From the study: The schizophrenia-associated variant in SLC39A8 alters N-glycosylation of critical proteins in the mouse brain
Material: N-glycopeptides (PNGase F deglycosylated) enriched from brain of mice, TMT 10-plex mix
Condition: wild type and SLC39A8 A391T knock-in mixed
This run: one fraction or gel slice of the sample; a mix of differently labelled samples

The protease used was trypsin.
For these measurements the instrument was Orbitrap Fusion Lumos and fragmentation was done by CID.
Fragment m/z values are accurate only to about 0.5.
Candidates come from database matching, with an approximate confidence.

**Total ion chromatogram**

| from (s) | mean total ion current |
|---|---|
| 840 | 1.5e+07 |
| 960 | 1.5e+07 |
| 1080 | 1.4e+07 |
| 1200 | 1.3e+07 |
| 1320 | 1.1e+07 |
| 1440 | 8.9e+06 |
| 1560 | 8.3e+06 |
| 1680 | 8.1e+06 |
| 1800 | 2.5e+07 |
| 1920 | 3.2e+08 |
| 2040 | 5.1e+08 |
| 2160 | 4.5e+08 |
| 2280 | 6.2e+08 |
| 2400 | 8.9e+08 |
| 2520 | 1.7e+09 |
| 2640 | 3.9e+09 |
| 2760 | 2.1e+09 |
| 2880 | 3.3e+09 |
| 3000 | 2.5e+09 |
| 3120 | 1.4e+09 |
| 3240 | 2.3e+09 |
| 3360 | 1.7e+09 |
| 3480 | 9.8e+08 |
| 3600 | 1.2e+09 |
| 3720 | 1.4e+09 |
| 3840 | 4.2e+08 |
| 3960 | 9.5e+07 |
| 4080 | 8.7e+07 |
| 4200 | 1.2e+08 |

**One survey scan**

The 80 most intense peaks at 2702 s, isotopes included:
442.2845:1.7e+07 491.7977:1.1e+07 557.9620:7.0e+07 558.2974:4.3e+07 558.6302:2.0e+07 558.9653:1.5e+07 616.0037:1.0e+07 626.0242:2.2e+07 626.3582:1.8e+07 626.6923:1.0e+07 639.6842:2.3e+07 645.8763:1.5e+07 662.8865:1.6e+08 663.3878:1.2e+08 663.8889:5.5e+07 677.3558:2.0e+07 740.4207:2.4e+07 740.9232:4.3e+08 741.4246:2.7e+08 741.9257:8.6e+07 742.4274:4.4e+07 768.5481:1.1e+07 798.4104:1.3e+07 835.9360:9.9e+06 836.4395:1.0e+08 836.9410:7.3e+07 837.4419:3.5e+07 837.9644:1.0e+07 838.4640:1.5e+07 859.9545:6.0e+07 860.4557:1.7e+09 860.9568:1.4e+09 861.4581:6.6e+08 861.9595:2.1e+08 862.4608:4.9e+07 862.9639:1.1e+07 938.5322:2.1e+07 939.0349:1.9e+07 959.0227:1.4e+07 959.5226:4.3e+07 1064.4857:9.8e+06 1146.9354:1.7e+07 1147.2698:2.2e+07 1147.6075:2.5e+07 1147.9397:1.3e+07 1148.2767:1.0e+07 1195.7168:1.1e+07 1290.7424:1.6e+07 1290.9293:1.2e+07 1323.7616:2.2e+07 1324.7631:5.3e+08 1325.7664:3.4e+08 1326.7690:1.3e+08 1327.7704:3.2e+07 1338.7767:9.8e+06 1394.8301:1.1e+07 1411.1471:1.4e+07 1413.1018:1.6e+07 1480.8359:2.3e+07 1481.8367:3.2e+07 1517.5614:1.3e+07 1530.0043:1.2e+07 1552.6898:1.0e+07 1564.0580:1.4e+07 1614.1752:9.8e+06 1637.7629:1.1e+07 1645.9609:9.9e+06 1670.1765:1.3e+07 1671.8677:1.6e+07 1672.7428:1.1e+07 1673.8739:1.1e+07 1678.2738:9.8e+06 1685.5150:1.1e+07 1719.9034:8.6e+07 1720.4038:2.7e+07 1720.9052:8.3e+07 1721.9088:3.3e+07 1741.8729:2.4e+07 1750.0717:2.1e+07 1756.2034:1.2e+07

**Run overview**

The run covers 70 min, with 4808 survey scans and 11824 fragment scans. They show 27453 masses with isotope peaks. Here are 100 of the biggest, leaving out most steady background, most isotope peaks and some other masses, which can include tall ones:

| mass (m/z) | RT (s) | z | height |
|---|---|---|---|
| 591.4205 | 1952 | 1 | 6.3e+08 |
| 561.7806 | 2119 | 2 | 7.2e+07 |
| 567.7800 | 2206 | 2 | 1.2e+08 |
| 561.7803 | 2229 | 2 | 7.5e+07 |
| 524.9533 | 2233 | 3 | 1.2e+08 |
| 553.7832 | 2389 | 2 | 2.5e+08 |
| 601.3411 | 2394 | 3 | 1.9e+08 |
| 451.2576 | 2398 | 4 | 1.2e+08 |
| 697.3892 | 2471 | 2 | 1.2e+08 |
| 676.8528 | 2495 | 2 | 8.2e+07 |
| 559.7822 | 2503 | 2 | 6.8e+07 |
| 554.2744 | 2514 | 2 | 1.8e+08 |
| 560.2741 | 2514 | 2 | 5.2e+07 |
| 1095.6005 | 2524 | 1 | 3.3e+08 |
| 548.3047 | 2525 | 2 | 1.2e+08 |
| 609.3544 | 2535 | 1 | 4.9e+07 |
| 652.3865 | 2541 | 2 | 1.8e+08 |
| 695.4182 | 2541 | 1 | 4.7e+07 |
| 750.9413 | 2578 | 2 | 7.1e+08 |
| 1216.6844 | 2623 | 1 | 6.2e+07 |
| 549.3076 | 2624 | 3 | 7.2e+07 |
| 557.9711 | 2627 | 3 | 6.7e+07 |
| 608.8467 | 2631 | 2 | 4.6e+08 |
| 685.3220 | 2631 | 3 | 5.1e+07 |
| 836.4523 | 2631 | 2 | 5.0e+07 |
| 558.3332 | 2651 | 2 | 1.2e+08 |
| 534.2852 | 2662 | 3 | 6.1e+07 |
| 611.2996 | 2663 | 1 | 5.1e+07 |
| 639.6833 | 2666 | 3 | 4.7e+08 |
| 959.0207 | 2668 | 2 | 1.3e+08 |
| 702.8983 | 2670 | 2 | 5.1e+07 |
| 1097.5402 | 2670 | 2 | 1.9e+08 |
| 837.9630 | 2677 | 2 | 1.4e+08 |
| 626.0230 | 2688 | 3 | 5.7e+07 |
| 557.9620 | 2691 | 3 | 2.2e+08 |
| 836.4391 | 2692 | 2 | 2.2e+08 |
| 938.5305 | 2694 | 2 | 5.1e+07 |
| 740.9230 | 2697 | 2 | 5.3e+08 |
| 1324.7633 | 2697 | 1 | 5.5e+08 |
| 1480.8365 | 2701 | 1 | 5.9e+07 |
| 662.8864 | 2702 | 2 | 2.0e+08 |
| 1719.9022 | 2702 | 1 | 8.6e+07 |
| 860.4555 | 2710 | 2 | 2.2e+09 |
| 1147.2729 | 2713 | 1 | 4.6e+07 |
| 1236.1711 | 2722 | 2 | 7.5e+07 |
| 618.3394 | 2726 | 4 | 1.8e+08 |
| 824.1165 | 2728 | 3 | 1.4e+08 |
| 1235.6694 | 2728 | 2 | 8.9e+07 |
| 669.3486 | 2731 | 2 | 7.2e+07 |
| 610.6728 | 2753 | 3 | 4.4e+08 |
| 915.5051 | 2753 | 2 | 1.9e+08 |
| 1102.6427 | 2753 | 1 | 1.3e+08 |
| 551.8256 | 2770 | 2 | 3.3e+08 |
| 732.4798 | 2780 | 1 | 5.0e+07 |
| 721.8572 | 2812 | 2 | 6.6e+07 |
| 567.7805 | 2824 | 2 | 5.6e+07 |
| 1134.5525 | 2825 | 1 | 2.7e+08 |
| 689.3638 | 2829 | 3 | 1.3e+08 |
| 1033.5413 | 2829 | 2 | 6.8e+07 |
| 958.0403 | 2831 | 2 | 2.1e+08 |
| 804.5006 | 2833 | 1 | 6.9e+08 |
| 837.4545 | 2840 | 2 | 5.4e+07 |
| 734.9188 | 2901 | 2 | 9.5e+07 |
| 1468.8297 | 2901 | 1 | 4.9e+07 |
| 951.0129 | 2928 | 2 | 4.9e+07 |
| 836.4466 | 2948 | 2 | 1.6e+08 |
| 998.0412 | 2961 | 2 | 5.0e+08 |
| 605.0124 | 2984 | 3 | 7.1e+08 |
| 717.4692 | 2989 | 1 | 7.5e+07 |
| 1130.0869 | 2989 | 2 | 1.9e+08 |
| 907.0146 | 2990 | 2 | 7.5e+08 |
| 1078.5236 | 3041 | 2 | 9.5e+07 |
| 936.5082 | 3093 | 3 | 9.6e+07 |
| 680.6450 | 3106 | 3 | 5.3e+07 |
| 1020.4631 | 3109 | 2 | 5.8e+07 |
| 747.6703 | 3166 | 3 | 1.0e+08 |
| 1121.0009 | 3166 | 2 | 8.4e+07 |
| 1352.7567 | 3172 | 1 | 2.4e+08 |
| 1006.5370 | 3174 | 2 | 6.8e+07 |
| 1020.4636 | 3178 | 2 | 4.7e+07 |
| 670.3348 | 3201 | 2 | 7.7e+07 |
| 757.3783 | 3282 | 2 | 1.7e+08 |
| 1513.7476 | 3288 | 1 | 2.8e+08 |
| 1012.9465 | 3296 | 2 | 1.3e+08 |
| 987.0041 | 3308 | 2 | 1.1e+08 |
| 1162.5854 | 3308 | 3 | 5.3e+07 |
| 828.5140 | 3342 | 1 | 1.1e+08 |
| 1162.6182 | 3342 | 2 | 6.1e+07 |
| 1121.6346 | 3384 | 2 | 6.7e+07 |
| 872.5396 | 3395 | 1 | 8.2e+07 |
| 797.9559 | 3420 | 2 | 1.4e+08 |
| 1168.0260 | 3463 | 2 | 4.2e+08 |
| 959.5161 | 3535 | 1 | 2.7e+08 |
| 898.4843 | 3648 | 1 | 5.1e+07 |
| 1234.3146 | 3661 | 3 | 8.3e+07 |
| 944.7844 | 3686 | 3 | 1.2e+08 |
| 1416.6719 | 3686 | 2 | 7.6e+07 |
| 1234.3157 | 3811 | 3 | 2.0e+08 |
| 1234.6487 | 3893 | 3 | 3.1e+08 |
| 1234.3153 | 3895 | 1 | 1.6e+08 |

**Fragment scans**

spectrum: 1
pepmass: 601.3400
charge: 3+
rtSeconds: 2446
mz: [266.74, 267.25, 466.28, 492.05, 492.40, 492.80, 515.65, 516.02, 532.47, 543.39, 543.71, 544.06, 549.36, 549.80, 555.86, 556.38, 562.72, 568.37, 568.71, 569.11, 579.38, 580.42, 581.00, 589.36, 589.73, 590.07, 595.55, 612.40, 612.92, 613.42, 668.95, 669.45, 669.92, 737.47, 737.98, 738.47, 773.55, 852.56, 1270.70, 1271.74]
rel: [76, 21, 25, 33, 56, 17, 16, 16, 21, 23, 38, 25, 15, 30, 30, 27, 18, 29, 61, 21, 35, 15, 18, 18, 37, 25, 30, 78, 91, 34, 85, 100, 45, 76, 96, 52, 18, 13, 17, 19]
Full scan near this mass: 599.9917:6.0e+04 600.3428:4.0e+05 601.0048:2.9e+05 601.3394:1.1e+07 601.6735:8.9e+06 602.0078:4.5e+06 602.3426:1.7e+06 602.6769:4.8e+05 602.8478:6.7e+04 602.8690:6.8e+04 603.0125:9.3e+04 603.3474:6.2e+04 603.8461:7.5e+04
Assignments:
532.47,y2
266.74,y2 2+
555.86,y7 2+
612.40,y8 2+
668.95,y9 2+
737.47,y10 2+
492.05,y10 3+
515.65,y11 3+
549.36,y12 3+
568.71,y13 3+
466.28,b5
579.38,b6
1270.70,b12
543.39,b13 3+ or y12-H2O 3+
595.55,precursor-H2O 3+
580.42,b6 13C
Proposed peptide: VGTAHIIYNSVDK[TMT6plex]R - 75%

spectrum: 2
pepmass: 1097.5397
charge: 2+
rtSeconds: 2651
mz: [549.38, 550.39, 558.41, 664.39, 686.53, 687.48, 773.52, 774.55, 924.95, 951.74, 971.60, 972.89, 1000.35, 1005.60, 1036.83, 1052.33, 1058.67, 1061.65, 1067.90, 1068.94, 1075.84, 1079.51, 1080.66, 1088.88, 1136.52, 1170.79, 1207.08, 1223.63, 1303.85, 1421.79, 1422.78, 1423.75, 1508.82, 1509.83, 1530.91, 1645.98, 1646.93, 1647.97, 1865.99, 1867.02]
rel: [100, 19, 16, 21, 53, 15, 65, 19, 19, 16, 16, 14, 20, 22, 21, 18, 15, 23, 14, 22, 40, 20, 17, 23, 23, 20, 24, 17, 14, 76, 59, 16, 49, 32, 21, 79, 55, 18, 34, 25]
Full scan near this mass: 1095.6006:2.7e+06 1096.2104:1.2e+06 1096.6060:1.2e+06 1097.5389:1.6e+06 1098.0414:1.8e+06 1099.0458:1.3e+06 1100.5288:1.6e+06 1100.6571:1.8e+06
Assignments:
549.38,y4
664.39,y5
1005.60,y8
1136.52,y9
1223.63,y10
1421.79,y12
1508.82,y13
1865.99,y16
558.41,b3
686.53,b4
773.52,b5
971.60,b7
1058.67,b8
1303.85,b10
1530.91,b12
1645.98,b13
1088.88,precursor-H2O 2+
550.39,y4 13C
687.48,b4 13C
774.55,b5 13C
1422.78,y12 13C
1509.83,y13 13C
1646.93,b13 13C
1867.02,y16 13C
Proposed peptide: [TMT6plex]-VTQQSPTSMNQVN[Deamidated]LTC[Carbamidomethyl]R - 99%

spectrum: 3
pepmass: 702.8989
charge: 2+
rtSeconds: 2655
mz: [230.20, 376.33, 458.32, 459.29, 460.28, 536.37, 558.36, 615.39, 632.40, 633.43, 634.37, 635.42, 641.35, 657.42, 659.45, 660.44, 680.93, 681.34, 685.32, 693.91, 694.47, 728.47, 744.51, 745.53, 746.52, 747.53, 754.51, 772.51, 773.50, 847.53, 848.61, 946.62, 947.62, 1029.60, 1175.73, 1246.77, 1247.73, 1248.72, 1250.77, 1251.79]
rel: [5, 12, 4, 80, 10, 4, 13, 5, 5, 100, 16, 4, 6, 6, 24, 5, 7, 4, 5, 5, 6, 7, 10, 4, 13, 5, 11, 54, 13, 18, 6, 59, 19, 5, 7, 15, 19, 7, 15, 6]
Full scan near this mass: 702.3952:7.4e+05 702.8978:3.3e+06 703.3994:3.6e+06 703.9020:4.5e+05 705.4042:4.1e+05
Assignments:
376.33,y1
536.37,y2
633.43,y3
746.52,y4
847.53,y5
946.62,y6
459.29,b3
558.36,b4
659.45,b5
772.51,b6
1029.60,b8
615.39,y3-H2O
728.47,y4-H2O
641.35,b5-H2O
754.51,b6-H2O
744.51,a6
693.91,precursor-H2O 2+
460.28,b3 13C
634.37,y3 13C
660.44,b5 13C
747.53,y4 13C
773.50,b6 13C
848.61,y5 13C
947.62,y6 13C
Proposed peptide: [TMT6plex]-GGN[Deamidated]VTLPC[Carbamidomethyl]K[TMT6plex] - 98%

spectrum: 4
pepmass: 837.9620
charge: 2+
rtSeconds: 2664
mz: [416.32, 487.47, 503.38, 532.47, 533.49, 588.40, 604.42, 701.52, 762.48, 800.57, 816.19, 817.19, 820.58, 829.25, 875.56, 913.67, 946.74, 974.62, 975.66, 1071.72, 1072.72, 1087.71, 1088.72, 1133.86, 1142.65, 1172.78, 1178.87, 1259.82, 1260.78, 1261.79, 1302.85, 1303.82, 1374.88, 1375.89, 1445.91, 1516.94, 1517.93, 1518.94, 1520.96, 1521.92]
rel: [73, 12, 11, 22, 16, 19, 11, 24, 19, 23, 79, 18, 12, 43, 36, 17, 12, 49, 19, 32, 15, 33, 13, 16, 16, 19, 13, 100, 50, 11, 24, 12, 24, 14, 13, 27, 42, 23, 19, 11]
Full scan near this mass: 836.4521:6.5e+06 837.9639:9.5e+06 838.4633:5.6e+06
Assignments:
487.47,y4
588.40,y5
701.52,y6
800.57,y7
913.67,y8
1071.72,y10
1172.78,y11
1259.82,y12
1374.88,y13
416.32,b2
503.38,b3
604.42,b4
762.48,b6
875.56,b7
974.62,b8
1087.71,b9
1302.85,b11
829.25,precursor-H2O 2+
975.66,b8 13C
1072.72,y10 13C
1088.72,b9 13C
1260.78,y12 13C
1303.82,b11 13C
1375.89,y13 13C
Proposed peptide: [TMT6plex]-AN[Deamidated]STGTLVITNPTR - 99%

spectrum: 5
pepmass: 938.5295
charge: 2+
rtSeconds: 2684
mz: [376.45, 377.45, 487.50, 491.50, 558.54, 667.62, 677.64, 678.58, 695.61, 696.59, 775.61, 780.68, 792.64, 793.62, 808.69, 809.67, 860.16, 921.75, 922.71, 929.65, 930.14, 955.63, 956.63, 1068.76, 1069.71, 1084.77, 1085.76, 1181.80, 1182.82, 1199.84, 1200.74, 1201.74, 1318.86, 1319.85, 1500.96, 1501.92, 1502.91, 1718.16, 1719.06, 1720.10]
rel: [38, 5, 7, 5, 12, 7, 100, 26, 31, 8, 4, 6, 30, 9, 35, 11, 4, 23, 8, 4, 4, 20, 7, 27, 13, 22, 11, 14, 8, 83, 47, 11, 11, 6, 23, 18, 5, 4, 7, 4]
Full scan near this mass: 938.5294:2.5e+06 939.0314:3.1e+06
Assignments:
376.45,y1
491.50,y2
677.64,y4
792.64,y5
955.63,y6
1068.76,y7
1181.80,y8
1318.86,y9
487.50,b3
558.54,b4
695.61,b5
808.69,b6
921.75,b7
1084.77,b8
1199.84,b9
1500.96,b12
775.61,y5-NH3
667.62,a5
780.68,a6
929.65,precursor-H2O 2+
377.45,y1 13C
678.58,y4 13C
696.59,b5 13C
793.62,y5 13C
809.67,b6 13C
922.71,b7 13C
956.63,y6 13C
1069.71,y7 13C
1085.76,b8 13C
1200.74,b9 13C
1319.85,y9 13C
1501.92,b12 13C
Proposed peptide: [TMT6plex]-VGTAHIIYN[Deamidated]SVDK[TMT6plex] - 98%

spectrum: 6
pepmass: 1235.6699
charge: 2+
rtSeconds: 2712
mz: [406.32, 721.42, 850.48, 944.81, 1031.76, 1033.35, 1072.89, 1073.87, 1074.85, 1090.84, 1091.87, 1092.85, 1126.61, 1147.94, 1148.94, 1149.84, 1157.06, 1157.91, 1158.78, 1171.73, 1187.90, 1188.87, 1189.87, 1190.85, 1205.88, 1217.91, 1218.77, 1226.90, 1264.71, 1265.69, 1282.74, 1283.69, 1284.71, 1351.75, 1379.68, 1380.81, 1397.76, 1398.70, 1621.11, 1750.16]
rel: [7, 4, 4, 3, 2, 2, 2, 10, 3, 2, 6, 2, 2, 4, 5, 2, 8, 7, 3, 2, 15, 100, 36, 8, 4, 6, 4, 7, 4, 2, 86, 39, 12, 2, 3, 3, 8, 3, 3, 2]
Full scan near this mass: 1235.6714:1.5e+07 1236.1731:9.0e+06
Assignments:
406.32,y4
721.42,y7
850.48,y8
1126.61,y10
1282.74,y12
1397.76,y13
944.81,b2
1073.87,b3
1188.87,b4
1621.11,b8
1750.16,b9
1264.71,y12-H2O
1379.68,y13-H2O
1217.91,a5
1226.90,precursor-H2O 2+
1074.85,b3 13C
1189.87,b4 13C
1283.69,y12 13C
1380.81,y13-H2O 13C
1398.70,y13 13C
Proposed peptide: [TMT6plex]-K[TMT6plex]K[TMT6plex]EN[Deamidated]GVFEEISN[Deamidated]SSGR - 99%

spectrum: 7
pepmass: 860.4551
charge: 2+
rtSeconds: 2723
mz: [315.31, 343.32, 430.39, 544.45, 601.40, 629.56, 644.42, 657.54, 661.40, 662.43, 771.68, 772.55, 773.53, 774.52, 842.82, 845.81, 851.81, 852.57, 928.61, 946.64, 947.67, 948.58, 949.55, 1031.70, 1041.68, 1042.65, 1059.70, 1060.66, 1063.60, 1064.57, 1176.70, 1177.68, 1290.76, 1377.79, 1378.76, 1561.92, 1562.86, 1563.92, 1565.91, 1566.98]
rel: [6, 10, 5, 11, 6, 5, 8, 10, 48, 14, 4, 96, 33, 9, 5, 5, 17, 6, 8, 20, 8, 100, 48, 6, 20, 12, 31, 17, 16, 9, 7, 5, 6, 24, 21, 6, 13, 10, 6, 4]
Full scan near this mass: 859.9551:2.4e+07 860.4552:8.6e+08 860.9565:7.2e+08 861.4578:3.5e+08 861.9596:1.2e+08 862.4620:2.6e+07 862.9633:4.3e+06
Assignments:
661.40,y7
774.52,y8
948.58,y10
1063.60,y11
1176.70,y12
1290.76,y13
1377.79,y14
343.32,b1
430.39,b2
544.45,b3
657.54,b4
772.55,b5
946.64,b7
1059.70,b8
644.42,y7-NH3
928.61,b7-H2O
1041.68,b8-H2O
629.56,a4
1031.70,a8
851.81,precursor-H2O 2+
662.43,y7 13C
773.53,b5 13C
947.67,b7 13C
949.55,y10 13C
1060.66,b8 13C
1064.57,y11 13C
1177.68,y12 13C
1378.76,y14 13C
Proposed peptide: [TMT6plex]-ISNIDSSIPSGSTGR - 99%

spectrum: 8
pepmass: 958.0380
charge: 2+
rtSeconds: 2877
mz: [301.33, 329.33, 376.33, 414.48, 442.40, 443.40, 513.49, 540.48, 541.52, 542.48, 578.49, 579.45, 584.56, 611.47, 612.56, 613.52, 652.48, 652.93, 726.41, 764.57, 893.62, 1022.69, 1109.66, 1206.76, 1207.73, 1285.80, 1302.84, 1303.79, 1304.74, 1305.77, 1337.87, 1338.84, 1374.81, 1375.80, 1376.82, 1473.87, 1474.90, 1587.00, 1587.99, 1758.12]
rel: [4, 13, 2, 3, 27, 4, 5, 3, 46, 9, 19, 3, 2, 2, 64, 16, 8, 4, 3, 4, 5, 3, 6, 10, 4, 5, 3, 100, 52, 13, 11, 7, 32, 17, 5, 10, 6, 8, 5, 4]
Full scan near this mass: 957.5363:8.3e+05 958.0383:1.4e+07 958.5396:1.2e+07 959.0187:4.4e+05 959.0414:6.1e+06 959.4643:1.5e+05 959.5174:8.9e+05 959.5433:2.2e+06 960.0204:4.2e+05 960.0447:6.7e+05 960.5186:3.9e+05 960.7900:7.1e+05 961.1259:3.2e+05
Assignments:
376.33,y1
578.49,y3
764.57,y5
1109.66,y8
1206.76,y9
1303.79,y10
652.48,y10 2+
1374.81,y11
1473.87,y12
1587.00,y13
329.33,b1
442.40,b2
541.52,b3
612.56,b4
1337.87,b11
1285.80,y10-H2O
301.33,a1
414.48,a2
513.49,a3
584.56,a4
443.40,b2 13C
542.48,b3 13C
579.45,y3 13C
613.52,b4 13C
1207.73,y9 13C
1304.74,y10 13C
1338.84,b11 13C
1375.80,y11 13C
1474.90,y12 13C
1587.99,y13 13C
Proposed peptide: [TMT6plex]-VLVAPPSEEAN[Deamidated]TTK[TMT6plex] - 98%

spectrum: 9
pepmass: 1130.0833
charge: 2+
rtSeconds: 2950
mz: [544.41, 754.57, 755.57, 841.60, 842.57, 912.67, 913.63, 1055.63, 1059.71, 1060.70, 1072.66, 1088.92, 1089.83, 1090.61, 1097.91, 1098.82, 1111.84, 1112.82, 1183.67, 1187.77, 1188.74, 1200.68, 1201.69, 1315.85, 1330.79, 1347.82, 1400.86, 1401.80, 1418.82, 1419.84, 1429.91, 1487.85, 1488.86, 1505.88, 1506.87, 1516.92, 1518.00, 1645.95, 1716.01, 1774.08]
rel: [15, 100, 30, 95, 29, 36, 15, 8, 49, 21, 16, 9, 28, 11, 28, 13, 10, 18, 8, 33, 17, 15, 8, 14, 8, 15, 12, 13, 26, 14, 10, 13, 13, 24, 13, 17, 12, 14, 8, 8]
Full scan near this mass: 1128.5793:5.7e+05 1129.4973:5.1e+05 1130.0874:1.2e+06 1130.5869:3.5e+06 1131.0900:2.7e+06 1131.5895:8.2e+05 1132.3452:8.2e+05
Assignments:
544.41,y4
754.57,y6
841.60,y7
912.67,y8
1059.71,y9
1187.77,y11
1315.85,y12
1429.91,y13
1516.92,y14
1645.95,y15
1774.08,y16
1072.66,b10
1200.68,b12
1347.82,b13
1418.82,b14
1505.88,b15
1716.01,b17
1055.63,b10-NH3
1183.67,b12-NH3
1330.79,b13-NH3
1400.86,b14-H2O
1401.80,b14-NH3
1487.85,b15-H2O
755.57,y6 13C
842.57,y7 13C
913.63,y8 13C
1060.70,y9 13C
1188.74,y11 13C
1201.69,b12 13C
1419.84,b14 13C
1506.87,b15 13C
1518.00,y14 13C
Proposed peptide: LSTAIQESNQGAFASPIQLQR - 99%

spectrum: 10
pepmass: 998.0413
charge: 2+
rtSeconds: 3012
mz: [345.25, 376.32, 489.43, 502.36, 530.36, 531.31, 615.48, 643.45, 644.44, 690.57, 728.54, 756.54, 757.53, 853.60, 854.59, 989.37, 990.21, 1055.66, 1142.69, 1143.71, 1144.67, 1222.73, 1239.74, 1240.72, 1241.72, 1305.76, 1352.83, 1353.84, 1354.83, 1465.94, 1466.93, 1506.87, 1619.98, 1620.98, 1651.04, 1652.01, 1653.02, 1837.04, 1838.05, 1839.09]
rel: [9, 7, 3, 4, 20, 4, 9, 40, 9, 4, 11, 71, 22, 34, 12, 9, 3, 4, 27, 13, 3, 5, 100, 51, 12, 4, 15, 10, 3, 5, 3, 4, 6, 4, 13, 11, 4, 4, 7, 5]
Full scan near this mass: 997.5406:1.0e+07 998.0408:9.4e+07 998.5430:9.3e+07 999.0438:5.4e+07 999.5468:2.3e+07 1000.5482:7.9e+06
Assignments:
376.32,y1
489.43,y2
690.57,y4
1055.66,y7
1239.74,y9
1352.83,y10
1465.94,y11
1651.04,y13
345.25,b1
530.36,b3
643.45,b4
756.54,b5
1305.76,b10
1506.87,b12
1619.98,b13
1222.73,y9-NH3
502.36,a3
615.48,a4
728.54,a5
853.60,y5 or b6
1142.69,y8 or b9
989.37,precursor-H2O 2+
531.31,b3 13C
644.44,b4 13C
757.53,b5 13C
1240.72,y9 13C
1353.84,y10 13C
1466.93,y11 13C
1620.98,b13 13C
1652.01,y13 13C
Proposed peptide: [TMT6plex]-DGQLLPSSN[Deamidated]YSNIK[TMT6plex] - 90%

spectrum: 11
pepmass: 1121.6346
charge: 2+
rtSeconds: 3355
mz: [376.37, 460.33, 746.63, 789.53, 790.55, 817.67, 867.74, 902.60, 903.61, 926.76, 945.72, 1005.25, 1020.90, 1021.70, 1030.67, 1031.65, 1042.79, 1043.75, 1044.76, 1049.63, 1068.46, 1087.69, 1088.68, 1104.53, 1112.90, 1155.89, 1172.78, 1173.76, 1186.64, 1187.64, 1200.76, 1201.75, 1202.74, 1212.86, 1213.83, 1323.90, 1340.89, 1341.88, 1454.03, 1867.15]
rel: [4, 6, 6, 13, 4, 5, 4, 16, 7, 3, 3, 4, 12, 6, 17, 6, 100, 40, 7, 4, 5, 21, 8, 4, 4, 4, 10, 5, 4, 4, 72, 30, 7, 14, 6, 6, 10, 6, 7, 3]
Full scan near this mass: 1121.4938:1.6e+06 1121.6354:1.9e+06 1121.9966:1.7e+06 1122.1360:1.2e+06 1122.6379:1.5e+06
Assignments:
376.37,y1
746.63,y5
817.67,y6
945.72,y8
1042.79,y9
1155.89,y10
1212.86,y11
1340.89,y12
1454.03,y13
460.33,b2
789.53,b5
902.60,b6
1030.67,b7
1087.69,b8
1200.76,b9
1867.15,b17
1323.90,y12-NH3
1172.78,a9
1112.90,precursor-H2O 2+
790.55,b5 13C
903.61,b6 13C
1031.65,b7 13C
1043.75,y9 13C
1088.68,b8 13C
1201.75,b9 13C
1213.83,y11 13C
1341.88,y12 13C
Proposed peptide: [TMT6plex]-N[Deamidated]N[Deamidated]VTEIQGIPGAASGLIK[TMT6plex] - 98%

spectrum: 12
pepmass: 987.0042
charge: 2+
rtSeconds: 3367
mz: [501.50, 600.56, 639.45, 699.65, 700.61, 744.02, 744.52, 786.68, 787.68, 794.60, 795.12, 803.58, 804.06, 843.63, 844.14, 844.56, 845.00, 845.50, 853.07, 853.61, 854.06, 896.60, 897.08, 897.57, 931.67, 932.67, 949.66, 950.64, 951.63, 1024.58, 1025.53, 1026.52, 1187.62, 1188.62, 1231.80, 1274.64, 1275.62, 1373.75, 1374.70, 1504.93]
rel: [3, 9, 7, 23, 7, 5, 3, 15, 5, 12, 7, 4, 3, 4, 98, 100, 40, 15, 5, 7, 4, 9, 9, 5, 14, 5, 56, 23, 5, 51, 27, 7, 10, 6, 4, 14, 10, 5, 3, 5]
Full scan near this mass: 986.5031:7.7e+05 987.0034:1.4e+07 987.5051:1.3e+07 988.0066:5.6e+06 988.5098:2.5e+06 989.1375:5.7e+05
Assignments:
1024.58,y10
1187.62,y11
1274.64,y12
1373.75,y13
501.50,b3
600.56,b4
699.65,b5
786.68,b6
949.66,b7
1231.80,b10
1504.93,b13
931.67,b7-H2O
700.61,b5 13C
787.68,b6 13C
950.64,b7 13C
1025.53,y10 13C
1188.62,y11 13C
1275.62,y12 13C
1374.70,y13 13C
Proposed peptide: [TMT6plex]-LSAVVSYPNADSATVSY - 90%

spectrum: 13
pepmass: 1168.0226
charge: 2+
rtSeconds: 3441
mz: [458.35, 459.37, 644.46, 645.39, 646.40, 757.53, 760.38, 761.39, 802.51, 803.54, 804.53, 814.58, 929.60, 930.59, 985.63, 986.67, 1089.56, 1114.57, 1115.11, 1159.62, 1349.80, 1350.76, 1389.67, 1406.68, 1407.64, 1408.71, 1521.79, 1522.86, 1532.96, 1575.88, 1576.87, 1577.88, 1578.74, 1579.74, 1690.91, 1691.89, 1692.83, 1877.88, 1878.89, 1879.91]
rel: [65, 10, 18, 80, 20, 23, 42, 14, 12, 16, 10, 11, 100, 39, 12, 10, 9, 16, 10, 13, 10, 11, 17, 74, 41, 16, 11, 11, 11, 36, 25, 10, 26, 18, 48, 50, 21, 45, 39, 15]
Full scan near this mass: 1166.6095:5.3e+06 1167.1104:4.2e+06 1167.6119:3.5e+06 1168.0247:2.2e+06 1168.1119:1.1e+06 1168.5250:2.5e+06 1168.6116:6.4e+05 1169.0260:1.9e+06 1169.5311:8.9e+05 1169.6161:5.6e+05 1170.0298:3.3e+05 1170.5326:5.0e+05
Assignments:
645.39,y5
760.38,y6
1406.68,y12
1521.79,y13
1578.74,y14
1877.88,y16
458.35,b2
644.46,b3
757.53,b4
814.58,b5
929.60,b6
1089.56,b7
1575.88,b12
1690.91,b13
1389.67,y12-NH3
1159.62,y10 or b8-NH3
459.37,b2 13C
646.40,y5 13C
761.39,y6 13C
930.59,b6 13C
1407.64,y12 13C
1522.86,y13 13C
1576.87,b12 13C
1579.74,y14 13C
1878.89,y16 13C
Proposed peptide: [TMT6plex]-LDWLGN[Deamidated]C[Carbamidomethyl]SGLNDDSYGYR - 99%

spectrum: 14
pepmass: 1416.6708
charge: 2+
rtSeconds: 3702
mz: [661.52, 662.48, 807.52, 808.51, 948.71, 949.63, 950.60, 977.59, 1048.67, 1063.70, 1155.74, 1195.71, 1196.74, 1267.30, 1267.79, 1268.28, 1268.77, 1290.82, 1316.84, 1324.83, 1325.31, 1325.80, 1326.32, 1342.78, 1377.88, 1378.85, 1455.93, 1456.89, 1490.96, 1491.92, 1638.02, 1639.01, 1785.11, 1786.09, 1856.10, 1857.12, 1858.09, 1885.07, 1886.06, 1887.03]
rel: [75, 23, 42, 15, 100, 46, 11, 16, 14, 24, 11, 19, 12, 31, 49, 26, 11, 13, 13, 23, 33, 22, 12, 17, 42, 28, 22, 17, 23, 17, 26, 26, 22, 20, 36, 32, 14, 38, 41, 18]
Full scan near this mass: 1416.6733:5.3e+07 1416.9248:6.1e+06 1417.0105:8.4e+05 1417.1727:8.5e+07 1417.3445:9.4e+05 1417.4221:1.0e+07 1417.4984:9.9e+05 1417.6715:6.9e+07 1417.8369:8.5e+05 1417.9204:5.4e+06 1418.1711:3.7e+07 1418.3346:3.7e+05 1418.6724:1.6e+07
Against scan 7, this peptide measures about 1112.43 Da heavier. Shared peaks include scan 7's y7, y10, y11, y13 and y14. Shifted by that mass: scan 7's b1 to 1455.93 (b14 here), b5 to 1885.07 (b18 here).
Assignments:
661.52,y7
948.71,y10
1063.70,y11
1290.82,y13
1377.88,y14
1490.96,y15
1638.02,y16
1785.11,y17
1856.10,y18
1267.30,y25 2+
807.52,b8
977.59,b10
1048.67,b11
1195.71,b12
1342.78,b13
1455.93,b14
1885.07,b18
1324.83,b13-H2O
662.48,y7 13C
808.51,b8 13C
949.63,y10 13C
1196.74,b12 13C
1378.85,y14 13C
1456.89,b14 13C
1491.92,y15 13C
1639.01,y16 13C
1786.09,y17 13C
1857.12,y18 13C
1886.06,b18 13C
Proposed peptide: SPDSHPADGIAFFISNIDSSIPSGSTGR - 90%

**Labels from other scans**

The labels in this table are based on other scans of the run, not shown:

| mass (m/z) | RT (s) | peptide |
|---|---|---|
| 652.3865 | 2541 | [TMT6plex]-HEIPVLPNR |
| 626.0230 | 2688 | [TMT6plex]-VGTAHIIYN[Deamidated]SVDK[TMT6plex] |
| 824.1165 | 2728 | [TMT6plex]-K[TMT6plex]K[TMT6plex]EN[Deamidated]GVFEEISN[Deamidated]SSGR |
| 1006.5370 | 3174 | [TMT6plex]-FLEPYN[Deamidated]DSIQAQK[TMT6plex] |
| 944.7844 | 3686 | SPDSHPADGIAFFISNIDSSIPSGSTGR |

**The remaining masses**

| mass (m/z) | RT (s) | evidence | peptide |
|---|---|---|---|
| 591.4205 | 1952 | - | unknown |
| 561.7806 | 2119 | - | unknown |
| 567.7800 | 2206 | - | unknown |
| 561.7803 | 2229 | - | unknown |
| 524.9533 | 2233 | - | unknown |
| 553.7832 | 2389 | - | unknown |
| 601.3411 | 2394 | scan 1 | VGTAHIIYNSVDK[TMT6plex]R (uncertain) |
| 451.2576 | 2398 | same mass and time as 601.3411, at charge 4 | VGTAHIIYNSVDK[TMT6plex]R (uncertain) |
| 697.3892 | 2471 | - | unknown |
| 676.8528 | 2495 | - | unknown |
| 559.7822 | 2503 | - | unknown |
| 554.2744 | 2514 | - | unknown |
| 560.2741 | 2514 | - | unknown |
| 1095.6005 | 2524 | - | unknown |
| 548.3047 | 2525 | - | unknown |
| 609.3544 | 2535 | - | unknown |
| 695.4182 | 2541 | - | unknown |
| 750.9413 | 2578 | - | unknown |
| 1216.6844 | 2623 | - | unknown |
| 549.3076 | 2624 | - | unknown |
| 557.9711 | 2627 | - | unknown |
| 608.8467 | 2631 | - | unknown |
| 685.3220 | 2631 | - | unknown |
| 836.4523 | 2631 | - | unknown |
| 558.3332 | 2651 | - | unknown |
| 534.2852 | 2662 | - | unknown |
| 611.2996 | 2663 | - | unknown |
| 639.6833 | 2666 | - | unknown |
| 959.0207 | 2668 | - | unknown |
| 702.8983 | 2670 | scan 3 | [TMT6plex]-GGN[Deamidated]VTLPC[Carbamidomethyl]K[TMT6plex] |
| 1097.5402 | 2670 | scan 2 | [TMT6plex]-VTQQSPTSMNQVN[Deamidated]LTC[Carbamidomethyl]R |
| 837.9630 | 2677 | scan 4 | [TMT6plex]-AN[Deamidated]STGTLVITNPTR |
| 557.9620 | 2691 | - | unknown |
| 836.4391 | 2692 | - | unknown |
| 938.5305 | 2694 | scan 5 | [TMT6plex]-VGTAHIIYN[Deamidated]SVDK[TMT6plex] |
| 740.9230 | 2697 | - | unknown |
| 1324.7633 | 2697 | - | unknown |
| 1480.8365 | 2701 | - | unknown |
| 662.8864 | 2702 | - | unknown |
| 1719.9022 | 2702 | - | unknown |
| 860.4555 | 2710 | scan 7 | [TMT6plex]-ISNIDSSIPSGSTGR |
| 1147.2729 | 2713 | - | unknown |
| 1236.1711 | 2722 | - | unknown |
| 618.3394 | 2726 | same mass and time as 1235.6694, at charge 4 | [TMT6plex]-K[TMT6plex]K[TMT6plex]EN[Deamidated]GVFEEISN[Deamidated]SSGR |
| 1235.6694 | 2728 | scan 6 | [TMT6plex]-K[TMT6plex]K[TMT6plex]EN[Deamidated]GVFEEISN[Deamidated]SSGR |
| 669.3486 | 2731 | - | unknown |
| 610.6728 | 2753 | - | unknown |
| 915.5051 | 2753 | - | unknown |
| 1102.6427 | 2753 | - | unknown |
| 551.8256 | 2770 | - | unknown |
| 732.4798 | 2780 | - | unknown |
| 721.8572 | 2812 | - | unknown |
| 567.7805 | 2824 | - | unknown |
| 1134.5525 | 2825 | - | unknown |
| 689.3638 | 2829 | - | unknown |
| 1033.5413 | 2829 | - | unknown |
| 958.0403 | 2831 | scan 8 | [TMT6plex]-VLVAPPSEEAN[Deamidated]TTK[TMT6plex] |
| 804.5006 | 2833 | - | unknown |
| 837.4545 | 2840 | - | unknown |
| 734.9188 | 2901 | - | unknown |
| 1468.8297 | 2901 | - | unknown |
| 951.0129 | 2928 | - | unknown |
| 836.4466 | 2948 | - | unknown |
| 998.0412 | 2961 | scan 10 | [TMT6plex]-DGQLLPSSN[Deamidated]YSNIK[TMT6plex] |
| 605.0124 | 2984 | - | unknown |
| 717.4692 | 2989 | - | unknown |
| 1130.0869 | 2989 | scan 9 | LSTAIQESNQGAFASPIQLQR |
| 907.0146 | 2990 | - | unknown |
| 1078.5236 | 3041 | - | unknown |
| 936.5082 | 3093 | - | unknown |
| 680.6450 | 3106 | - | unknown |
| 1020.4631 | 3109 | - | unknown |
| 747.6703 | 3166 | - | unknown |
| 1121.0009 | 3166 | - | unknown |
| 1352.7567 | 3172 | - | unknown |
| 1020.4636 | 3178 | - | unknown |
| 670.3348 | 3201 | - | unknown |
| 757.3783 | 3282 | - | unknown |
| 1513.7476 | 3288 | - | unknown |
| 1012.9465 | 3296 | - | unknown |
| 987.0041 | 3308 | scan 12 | [TMT6plex]-LSAVVSYPNADSATVSY |
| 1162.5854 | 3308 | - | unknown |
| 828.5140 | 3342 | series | likely a PEG-type polymer or detergent, in a series with steps of C2H4O |
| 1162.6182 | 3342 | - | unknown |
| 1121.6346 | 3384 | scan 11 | [TMT6plex]-N[Deamidated]N[Deamidated]VTEIQGIPGAASGLIK[TMT6plex] |
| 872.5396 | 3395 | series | likely a PEG-type polymer or detergent, in a series with steps of C2H4O |
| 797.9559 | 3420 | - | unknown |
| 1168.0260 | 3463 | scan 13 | [TMT6plex]-LDWLGN[Deamidated]C[Carbamidomethyl]SGLNDDSYGYR |
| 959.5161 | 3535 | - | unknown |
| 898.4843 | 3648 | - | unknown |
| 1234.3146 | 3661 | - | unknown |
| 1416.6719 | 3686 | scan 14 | SPDSHPADGIAFFISNIDSSIPSGSTGR |
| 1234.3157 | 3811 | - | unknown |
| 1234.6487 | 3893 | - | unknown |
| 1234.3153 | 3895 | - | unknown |